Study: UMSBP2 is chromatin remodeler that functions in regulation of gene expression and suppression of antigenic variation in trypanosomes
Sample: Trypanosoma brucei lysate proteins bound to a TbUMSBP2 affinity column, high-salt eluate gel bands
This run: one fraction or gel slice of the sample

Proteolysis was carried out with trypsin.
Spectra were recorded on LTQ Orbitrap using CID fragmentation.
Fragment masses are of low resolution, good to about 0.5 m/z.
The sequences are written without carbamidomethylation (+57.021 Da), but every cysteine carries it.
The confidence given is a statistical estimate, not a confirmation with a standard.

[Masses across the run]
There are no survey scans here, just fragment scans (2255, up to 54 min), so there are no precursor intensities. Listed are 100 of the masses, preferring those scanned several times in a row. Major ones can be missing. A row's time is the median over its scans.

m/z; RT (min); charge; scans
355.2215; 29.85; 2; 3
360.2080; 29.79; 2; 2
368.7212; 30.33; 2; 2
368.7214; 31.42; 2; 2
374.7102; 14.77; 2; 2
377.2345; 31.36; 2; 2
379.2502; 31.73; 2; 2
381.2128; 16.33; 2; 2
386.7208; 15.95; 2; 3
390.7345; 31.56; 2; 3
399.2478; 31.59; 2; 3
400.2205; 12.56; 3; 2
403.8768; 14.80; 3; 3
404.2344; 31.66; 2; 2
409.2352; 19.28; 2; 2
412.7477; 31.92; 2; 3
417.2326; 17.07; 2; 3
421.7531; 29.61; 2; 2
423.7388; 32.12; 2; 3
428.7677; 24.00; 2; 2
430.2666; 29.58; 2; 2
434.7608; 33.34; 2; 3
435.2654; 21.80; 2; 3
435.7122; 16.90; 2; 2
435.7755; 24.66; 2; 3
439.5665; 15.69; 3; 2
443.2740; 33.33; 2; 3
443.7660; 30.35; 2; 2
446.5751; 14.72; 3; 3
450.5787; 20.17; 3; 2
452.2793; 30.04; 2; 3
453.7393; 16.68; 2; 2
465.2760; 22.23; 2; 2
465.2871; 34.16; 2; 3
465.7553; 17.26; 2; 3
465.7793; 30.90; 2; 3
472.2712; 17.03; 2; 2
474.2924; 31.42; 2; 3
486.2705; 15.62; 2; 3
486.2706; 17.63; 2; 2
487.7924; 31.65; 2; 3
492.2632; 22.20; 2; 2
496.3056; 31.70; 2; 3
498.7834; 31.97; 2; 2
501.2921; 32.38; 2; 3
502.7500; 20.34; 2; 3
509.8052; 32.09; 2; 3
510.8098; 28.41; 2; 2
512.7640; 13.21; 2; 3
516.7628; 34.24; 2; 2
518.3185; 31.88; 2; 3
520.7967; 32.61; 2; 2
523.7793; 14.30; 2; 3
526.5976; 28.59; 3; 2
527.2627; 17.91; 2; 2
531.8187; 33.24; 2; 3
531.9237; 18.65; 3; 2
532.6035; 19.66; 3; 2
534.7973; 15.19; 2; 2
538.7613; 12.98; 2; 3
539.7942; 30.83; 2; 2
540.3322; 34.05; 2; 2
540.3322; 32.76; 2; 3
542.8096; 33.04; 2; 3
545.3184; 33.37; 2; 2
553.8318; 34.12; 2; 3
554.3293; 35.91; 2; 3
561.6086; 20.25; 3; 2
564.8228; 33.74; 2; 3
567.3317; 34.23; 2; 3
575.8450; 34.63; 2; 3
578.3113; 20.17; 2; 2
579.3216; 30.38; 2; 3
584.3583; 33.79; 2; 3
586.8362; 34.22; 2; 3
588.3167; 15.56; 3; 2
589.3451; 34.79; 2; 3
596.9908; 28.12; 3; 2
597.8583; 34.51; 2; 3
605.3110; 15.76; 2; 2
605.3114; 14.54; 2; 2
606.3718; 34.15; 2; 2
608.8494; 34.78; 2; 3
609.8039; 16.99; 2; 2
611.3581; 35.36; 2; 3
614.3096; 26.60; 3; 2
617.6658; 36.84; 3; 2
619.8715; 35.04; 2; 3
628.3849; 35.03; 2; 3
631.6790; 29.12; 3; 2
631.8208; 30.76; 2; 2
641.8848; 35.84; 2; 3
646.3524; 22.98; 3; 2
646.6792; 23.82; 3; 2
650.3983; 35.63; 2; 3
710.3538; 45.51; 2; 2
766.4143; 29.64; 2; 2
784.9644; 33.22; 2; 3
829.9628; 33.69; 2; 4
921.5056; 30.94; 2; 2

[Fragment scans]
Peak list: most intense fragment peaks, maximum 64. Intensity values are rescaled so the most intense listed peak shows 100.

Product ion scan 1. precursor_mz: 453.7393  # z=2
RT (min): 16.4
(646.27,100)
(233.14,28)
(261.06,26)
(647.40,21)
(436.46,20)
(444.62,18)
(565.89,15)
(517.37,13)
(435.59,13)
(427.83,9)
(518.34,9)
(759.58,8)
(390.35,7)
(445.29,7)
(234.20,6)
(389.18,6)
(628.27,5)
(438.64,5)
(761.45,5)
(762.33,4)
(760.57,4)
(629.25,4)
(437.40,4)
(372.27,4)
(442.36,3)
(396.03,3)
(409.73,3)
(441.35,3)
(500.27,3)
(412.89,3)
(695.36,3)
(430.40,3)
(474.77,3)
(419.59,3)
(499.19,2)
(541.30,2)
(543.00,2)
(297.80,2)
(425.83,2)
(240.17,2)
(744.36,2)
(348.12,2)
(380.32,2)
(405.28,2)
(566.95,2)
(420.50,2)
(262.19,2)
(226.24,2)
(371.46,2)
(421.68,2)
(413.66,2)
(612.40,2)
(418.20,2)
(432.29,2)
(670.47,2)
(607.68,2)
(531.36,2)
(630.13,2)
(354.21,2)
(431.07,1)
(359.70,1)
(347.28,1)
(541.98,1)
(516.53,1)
Fragment assignments: y(3) at 389.18, y(4) at 517.37, y(5) at 646.27, y(6) at 759.58, b(3) at 390.35, a(2) at 233.14, y(2) or b(2) at 261.06, precursor-H2O²⁺ at 444.62, y(5) M+1 at 647.40
Proposed sequence: FLEQQNK (prob. 0.99)
From: Keratin, type II cytoskeletal 6A (KRT6A, P02538, Homo sapiens) (or a close relative), a common contaminant

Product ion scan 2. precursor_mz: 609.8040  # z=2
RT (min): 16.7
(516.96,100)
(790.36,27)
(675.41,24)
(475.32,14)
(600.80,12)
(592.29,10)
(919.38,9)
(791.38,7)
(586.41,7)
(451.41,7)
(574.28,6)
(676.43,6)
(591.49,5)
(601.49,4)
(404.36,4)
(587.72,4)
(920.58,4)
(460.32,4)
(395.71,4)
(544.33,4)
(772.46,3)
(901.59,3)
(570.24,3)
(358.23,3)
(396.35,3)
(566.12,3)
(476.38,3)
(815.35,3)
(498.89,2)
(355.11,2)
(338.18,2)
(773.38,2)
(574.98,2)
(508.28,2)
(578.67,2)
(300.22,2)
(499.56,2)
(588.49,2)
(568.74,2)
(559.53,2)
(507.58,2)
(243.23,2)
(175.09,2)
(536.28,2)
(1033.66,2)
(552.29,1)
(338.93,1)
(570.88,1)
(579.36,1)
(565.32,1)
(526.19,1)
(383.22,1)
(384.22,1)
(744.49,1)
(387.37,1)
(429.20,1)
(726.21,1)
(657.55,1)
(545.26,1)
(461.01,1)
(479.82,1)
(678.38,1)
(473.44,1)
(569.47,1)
Fragment assignments: y(3) at 404.36, y(4) at 475.32, y(6) at 675.41, y(6)²⁺ at 338.18, y(7) at 790.36, y(7)²⁺ at 395.71, y(8) at 919.38, y(8)²⁺ at 460.32, y(9)²⁺ at 516.96, y(10)²⁺ at 574.28, b(3) at 300.22, b(5) at 544.33, b(8) at 815.35, y(5)-H2O at 586.41, y(7)-H2O at 772.46, y(8)-H2O at 901.59, precursor-H2O²⁺ at 600.80, y(4) M+1 at 476.38, b(5) M+1 at 545.26, y(6) M+1 at 676.43, y(7) M+1 at 791.38, y(8) M+1 at 920.58
Proposed sequence: ADLEDAEATKR (prob. 0.99)
From: 73 kDa paraflagellar rod protein (PFRC, Q26789)

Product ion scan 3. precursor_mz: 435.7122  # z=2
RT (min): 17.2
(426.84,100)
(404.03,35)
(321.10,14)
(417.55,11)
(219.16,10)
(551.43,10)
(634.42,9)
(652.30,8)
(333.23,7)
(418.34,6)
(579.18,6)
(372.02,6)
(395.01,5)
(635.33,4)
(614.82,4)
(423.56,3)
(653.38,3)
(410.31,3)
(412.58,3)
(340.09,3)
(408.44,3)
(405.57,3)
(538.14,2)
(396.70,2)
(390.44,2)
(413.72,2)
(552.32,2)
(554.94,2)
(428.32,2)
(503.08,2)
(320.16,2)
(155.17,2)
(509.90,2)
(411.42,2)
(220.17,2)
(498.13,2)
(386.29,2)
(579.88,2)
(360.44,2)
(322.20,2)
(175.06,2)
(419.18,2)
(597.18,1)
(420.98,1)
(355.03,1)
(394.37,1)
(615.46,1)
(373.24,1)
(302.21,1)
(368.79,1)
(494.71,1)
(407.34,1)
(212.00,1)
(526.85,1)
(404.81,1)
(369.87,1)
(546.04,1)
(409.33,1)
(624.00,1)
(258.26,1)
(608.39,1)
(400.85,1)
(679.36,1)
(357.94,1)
Fragment assignments: y(3) at 333.23, y(4) at 404.03, y(5) at 551.43, y(6) at 652.30, b(2) at 219.16, b(3) at 320.16, b(5) at 538.14, y(6)-H2O at 634.42, precursor-H2O²⁺ at 426.84, y(5) M+1 at 552.32, y(6) M+1 at 653.38
Proposed sequence: M[+15.9949]ATFAGTR (prob. 0.98)
From: Thimet oligopeptidase A, putative (Tb07.8P12.250, Q57U35)

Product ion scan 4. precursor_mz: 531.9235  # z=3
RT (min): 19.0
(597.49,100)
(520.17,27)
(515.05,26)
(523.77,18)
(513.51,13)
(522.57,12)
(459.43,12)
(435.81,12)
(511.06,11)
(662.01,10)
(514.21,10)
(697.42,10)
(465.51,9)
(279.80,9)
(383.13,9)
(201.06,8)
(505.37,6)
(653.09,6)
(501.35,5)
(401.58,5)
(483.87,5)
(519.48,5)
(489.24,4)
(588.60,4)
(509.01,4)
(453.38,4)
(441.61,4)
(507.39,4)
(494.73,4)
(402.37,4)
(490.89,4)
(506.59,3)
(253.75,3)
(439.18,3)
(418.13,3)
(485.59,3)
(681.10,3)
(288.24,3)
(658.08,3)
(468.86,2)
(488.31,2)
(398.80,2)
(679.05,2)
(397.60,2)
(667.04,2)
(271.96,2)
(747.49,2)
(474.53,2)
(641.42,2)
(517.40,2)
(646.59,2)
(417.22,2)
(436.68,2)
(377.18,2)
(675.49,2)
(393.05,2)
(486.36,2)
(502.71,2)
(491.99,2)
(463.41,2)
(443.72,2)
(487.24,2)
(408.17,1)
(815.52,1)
Fragment assignments: y(4)²⁺ at 279.80, y(7)²⁺ at 459.43, y(8)²⁺ at 523.77, y(9)²⁺ at 597.49, y(10)²⁺ at 662.01, y(11)²⁺ at 697.42, y(11)³⁺ at 465.51, b(2) at 201.06, y(8)-H2O²⁺ at 515.05, b(4)-H2O at 383.13, a(5) at 520.17
Proposed sequence: EAAEFEDEDRKVR (prob. 0.99)
From: Glucose-regulated protein 78, putative (Tb11.02.5450, Q384Q5)

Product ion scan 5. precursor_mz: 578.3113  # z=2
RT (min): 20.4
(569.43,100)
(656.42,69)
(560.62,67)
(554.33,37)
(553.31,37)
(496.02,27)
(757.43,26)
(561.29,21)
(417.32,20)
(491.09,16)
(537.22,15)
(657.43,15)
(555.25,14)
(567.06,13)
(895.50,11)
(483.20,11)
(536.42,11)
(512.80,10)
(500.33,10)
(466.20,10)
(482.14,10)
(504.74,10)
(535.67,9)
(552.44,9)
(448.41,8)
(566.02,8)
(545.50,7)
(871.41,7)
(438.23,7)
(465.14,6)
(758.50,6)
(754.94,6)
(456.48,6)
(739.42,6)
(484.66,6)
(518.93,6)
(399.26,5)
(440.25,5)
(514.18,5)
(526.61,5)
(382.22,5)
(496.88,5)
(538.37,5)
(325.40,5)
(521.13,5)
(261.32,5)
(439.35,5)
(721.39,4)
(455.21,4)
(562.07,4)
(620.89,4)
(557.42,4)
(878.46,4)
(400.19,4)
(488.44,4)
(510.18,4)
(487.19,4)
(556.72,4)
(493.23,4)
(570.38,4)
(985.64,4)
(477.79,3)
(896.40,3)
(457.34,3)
Fragment assignments: y(2) at 261.32, y(3) at 417.32, y(4) at 488.44, y(6) at 656.42, y(7) at 757.43, y(8) at 871.41, y(9) at 985.64, b(5) at 500.33, b(9) at 895.50, b(9)²⁺ at 448.41, y(10)-H2O²⁺ at 512.80, b(4)-NH3 at 382.22, b(5)-NH3 at 483.20, b(6)-H2O at 553.31, b(6)-NH3 at 554.33, b(8)-H2O at 721.39, b(9)-NH3 at 878.46, precursor-H2O²⁺ at 569.43, b(6)-NH3 M+1 at 555.25, y(6) M+1 at 657.43, y(7) M+1 at 758.50, b(9) M+1 at 896.40
Proposed sequence: IGNNTAPARLE (prob. 0.99)
From: 73 kDa paraflagellar rod protein (Tb03.26J7.510, Q580L2)

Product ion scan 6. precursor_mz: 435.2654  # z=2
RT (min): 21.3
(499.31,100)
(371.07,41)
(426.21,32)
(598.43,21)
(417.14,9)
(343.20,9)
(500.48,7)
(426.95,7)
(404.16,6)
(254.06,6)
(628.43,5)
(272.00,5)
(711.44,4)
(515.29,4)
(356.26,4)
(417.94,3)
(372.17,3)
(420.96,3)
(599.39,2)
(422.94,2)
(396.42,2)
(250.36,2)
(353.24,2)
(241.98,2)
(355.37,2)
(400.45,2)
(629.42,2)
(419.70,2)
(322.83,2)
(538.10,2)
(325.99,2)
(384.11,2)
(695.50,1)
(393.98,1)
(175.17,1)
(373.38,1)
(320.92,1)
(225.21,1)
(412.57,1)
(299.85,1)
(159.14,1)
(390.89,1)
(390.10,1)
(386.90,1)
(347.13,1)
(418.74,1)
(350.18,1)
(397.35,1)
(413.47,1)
Fragment assignments: y(2) at 272.00, y(4) at 499.31, y(5) at 628.43, b(6) at 598.43, y(2)-H2O at 254.06, a(4) at 343.20, y(3) or b(4) at 371.07, precursor-H2O²⁺ at 426.21, y(4) M+1 at 500.48, b(6) M+1 at 599.39, y(5) M+1 at 629.42
Proposed sequence: AVAEKVPR (prob. 0.80); or GTLVPVQR (prob. 0.05)
Another sequence also explains some of the peaks.
From: SNF2 DNA repair protein, putative (Tb11.02.5060, Q384V0), if the peptide is right

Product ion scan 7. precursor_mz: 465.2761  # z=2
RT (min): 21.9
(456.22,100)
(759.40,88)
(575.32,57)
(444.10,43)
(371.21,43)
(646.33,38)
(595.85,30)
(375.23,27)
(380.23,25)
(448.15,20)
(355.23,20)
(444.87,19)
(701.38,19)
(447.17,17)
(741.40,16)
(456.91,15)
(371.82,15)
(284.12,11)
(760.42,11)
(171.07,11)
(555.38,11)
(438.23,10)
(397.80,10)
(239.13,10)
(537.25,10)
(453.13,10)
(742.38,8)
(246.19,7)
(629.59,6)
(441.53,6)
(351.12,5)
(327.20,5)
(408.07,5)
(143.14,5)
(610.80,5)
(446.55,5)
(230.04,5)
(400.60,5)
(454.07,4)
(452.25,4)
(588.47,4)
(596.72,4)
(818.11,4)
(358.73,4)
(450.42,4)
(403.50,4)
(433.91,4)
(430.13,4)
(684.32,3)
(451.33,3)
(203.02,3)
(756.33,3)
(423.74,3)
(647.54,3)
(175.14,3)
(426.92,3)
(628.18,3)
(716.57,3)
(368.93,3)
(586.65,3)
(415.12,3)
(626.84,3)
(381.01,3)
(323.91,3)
Fragment assignments: y(1) at 175.14, y(2) at 246.19, y(3) at 375.23, y(5) at 575.32, y(6) at 646.33, y(7) at 759.40, y(7)²⁺ at 380.23, b(2) at 171.07, b(3) at 284.12, b(4) at 355.23, b(6) at 555.38, b(7) at 684.32, y(7)-H2O at 741.40, y(7)-H2O²⁺ at 371.21, b(5)-H2O at 438.23, b(6)-H2O at 537.25, a(2) at 143.14, a(4) at 327.20, y(7) M+1 at 760.42
Proposed sequence: AVLATVEAR (prob. 0.99)
From: Threonine synthase, putative (Tb07.26A24.1130, Q57X55)

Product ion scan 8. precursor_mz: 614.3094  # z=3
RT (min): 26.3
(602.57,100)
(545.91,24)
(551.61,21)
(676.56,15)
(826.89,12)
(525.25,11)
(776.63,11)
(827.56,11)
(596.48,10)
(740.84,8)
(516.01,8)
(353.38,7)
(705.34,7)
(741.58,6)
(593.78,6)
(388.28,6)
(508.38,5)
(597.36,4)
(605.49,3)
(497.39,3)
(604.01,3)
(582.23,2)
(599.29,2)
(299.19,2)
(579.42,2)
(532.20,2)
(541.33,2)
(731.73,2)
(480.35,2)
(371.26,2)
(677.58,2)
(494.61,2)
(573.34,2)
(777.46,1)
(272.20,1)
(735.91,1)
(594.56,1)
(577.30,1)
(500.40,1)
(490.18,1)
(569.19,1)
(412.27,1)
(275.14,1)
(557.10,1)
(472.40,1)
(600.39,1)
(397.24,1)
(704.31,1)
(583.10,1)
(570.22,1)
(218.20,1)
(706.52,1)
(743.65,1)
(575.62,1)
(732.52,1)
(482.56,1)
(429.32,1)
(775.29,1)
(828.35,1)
Fragment assignments: y(6) at 705.34, y(6)²⁺ at 353.38, y(9)²⁺ at 516.01, y(12)²⁺ at 676.56, y(13)²⁺ at 740.84, y(14)²⁺ at 776.63, y(15)²⁺ at 826.89, y(10)²⁺ or y(15)³⁺ at 551.61, y(6) M+1 at 706.52
Proposed sequence: STTAESYAPIDPAAYKR (prob. 0.99)
From: Microtubule-associated protein 2 (Tb10.v4.0052, Q4FKN8)

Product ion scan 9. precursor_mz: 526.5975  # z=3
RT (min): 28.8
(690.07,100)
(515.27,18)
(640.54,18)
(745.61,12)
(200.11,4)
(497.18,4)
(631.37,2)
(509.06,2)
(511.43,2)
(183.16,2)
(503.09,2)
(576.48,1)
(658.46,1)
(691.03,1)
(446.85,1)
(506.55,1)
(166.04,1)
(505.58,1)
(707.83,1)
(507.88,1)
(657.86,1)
Fragment assignments: y(10)²⁺ at 640.54, y(11)²⁺ at 690.07, b(2) at 200.11, y(10)-H2O²⁺ at 631.37
Proposed sequence: AQVEEELEM[+15.9949]LKDK (prob. 0.99)
From: 69 kDa paraflagellar rod protein (PFRA, P22225)

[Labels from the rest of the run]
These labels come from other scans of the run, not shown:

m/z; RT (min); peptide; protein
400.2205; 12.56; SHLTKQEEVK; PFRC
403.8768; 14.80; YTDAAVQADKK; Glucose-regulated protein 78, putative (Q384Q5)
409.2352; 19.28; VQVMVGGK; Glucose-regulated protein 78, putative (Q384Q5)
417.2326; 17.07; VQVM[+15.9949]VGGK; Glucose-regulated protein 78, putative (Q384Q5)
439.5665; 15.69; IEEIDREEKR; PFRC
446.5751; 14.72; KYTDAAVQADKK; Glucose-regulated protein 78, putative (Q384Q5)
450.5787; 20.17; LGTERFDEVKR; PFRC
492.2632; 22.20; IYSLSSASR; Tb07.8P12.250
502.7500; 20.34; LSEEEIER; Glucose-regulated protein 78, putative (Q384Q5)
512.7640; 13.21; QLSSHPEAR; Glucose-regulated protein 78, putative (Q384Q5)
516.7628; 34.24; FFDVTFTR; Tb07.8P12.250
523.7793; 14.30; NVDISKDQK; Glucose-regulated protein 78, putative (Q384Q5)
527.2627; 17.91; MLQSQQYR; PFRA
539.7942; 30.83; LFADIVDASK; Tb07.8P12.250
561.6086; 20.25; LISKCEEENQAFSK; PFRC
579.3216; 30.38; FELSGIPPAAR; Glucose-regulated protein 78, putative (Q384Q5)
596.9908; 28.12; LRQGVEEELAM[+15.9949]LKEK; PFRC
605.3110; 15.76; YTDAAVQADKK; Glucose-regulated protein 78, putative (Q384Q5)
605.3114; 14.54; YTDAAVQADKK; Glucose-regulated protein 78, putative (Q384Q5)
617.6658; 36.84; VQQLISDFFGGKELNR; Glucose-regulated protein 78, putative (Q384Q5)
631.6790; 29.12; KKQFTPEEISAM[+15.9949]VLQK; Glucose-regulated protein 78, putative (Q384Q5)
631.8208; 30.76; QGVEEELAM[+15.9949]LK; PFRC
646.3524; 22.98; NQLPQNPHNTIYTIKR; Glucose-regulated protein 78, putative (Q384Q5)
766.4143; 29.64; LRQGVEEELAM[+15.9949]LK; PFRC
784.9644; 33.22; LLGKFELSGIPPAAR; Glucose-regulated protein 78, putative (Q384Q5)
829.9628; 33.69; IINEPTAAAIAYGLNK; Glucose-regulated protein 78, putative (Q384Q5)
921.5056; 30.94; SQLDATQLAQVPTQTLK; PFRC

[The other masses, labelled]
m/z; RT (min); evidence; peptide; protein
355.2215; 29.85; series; probably an ethoxylated polymer, in a series with steps of C2H4O; -
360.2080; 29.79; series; probably an ethoxylated polymer, in a series with steps of C2H4O; -
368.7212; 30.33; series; probably an ethoxylated polymer, in a series with steps of C2H4O; -
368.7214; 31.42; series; probably an ethoxylated polymer, in a series with steps of C2H4O; -
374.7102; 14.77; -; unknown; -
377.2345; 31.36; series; probably an ethoxylated polymer, in a series with steps of C2H4O; -
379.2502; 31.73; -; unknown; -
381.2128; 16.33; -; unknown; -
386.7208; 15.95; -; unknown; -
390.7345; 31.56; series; probably an ethoxylated polymer, in a series with steps of C2H4O; -
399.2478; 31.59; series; probably an ethoxylated polymer, in a series with steps of C2H4O; -
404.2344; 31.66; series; probably an ethoxylated polymer, in a series with steps of C2H4O; -
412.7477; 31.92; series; probably an ethoxylated polymer, in a series with steps of C2H4O; -
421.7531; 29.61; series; probably an ethoxylated polymer, in a series with steps of C2H4O; -
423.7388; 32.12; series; probably an ethoxylated polymer, in a series with steps of C2H4O; -
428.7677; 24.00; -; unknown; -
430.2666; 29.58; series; probably an ethoxylated polymer, in a series with steps of C2H4O; -
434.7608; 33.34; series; probably an ethoxylated polymer, in a series with steps of C2H4O; -
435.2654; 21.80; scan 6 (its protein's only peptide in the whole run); AVAEKVPR (uncertain); SNF2 DNA repair protein, putative (Q384V0), if the peptide is right (rests on one peptide)
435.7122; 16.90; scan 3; M[+15.9949]ATFAGTR; Tb07.8P12.250
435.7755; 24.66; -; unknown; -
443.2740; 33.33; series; probably an ethoxylated polymer, in a series with steps of C2H4O; -
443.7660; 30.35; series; probably an ethoxylated polymer, in a series with steps of C2H4O; -
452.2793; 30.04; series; probably an ethoxylated polymer, in a series with steps of C2H4O; -
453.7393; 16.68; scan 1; FLEQQNK; KRT6A of Homo sapiens (or a close relative), a contaminant
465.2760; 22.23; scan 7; AVLATVEAR; Threonine synthase, putative (Q57X55)
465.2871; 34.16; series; probably an ethoxylated polymer, in a series with steps of C2H4O; -
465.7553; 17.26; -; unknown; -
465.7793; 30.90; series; probably an ethoxylated polymer, in a series with steps of C2H4O; -
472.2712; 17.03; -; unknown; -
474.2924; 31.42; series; probably an ethoxylated polymer, in a series with steps of C2H4O; -
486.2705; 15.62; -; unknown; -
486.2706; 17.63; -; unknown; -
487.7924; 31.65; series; probably an ethoxylated polymer, in a series with steps of C2H4O; -
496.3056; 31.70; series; probably an ethoxylated polymer, in a series with steps of C2H4O; -
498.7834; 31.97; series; probably an ethoxylated polymer, in a series with steps of C2H4O; -
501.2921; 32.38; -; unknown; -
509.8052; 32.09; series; probably an ethoxylated polymer, in a series with steps of C2H4O; -
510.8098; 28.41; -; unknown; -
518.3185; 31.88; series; probably an ethoxylated polymer, in a series with steps of C2H4O; -
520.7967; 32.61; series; probably an ethoxylated polymer, in a series with steps of C2H4O; -
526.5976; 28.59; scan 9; AQVEEELEM[+15.9949]LKDK; PFRA
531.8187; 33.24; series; probably an ethoxylated polymer, in a series with steps of C2H4O; -
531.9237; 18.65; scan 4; EAAEFEDEDRKVR; Glucose-regulated protein 78, putative (Q384Q5)
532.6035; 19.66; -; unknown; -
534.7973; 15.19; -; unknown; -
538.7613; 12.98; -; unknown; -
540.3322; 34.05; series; probably an ethoxylated polymer, in a series with steps of C2H4O; -
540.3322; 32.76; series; probably an ethoxylated polymer, in a series with steps of C2H4O; -
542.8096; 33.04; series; probably an ethoxylated polymer, in a series with steps of C2H4O; -
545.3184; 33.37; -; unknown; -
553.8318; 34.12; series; probably an ethoxylated polymer, in a series with steps of C2H4O; -
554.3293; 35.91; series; probably an ethoxylated polymer, in a series with steps of C2H4O; -
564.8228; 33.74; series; probably an ethoxylated polymer, in a series with steps of C2H4O; -
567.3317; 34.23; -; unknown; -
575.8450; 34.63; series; probably an ethoxylated polymer, in a series with steps of C2H4O; -
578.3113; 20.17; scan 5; IGNNTAPARLE; Tb03.26J7.510
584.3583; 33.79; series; probably an ethoxylated polymer, in a series with steps of C2H4O; -
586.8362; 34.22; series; probably an ethoxylated polymer, in a series with steps of C2H4O; -
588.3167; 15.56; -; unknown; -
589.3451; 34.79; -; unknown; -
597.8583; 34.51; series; probably an ethoxylated polymer, in a series with steps of C2H4O; -
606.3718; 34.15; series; probably an ethoxylated polymer, in a series with steps of C2H4O; -
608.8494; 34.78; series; probably an ethoxylated polymer, in a series with steps of C2H4O; -
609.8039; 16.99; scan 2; ADLEDAEATKR; PFRC
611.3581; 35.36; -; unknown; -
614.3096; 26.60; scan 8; STTAESYAPIDPAAYKR; Microtubule-associated protein 2 (Q4FKN8)
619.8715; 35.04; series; probably an ethoxylated polymer, in a series with steps of C2H4O; -
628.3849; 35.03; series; probably an ethoxylated polymer, in a series with steps of C2H4O; -
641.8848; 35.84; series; probably an ethoxylated polymer, in a series with steps of C2H4O; -
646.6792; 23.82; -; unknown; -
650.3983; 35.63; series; probably an ethoxylated polymer, in a series with steps of C2H4O; -
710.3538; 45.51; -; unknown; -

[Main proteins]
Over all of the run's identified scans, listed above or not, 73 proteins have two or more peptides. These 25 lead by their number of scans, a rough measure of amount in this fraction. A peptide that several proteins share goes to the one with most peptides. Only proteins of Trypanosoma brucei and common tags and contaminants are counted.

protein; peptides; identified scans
Glucose-regulated protein 78, putative (Tb11.02.5450, Q384Q5); 56; 158
73 kDa paraflagellar rod protein (PFRC, Q26789); 44; 92
69 kDa paraflagellar rod protein (PFRA, P22225); 43; 72
Thimet oligopeptidase A, putative (Tb07.8P12.250, Q57U35); 40; 71
Prolyl endopeptidase (Tb10.6k15.2520, Q38AG2); 32; 44
Serotransferrin (TF, Q29443, Bos taurus), a common contaminant; 33; 41
Keratin, type II cytoskeletal 1 (KRT1, P04264, Homo sapiens), a common contaminant; 24; 34
Heat shock 70 kDa protein 4 (P11145); 21; 32
Transketolase (Tb08.11J15.550, Q57YL8); 19; 29
Keratin, type I cytoskeletal 10 (KRT10, P13645, Homo sapiens), a common contaminant; 19; 24
Keratin, type I cytoskeletal 16 (KRT16, P08779, Homo sapiens), a common contaminant; 19; 22
Heat shock protein 83 (HSP83, P12861); 17; 22
Keratin, type II cytoskeletal 6A (KRT6A, P02538, Homo sapiens), a common contaminant; 18; 21
tyrosine--tRNA ligase (Tb07.28B13.380, Q57WH7); 18; 21
Fatty acyl CoA synthetase, putative (Tb10.70.4200, Q38BS1); 17; 21
Threonine synthase, putative (Tb07.26A24.1130, Q57X55); 17; 21
Bloodstream-specific protein 2 (BS2, P12865); 14; 20
Elongation factor 2 (Tb10.70.2650, Q38BE4); 16; 19
Heat shock protein, mitochondrial, putative (Tb11.02.0250, Q386P5); 15; 19
Keratin, type I cytoskeletal 9 (KRT9, P35527, Homo sapiens), a common contaminant; 13; 19
phenylalanine--tRNA ligase (Tb11.22.0005, Q386S3); 12; 17
Probable eukaryotic initiation factor 4A (Tb10.61.2130, Q388E8); 13; 16
Trypsin (P00761, Sus scrofa), a common contaminant; 4; 16
Golgi/lysosome glycoprotein 1 (Tb08.26N11.310, Q581Z5); 11; 15
Mitochondrial RNA binding complex 1 subunit (Tb03.30P12.70, Q57ZF2); 14; 14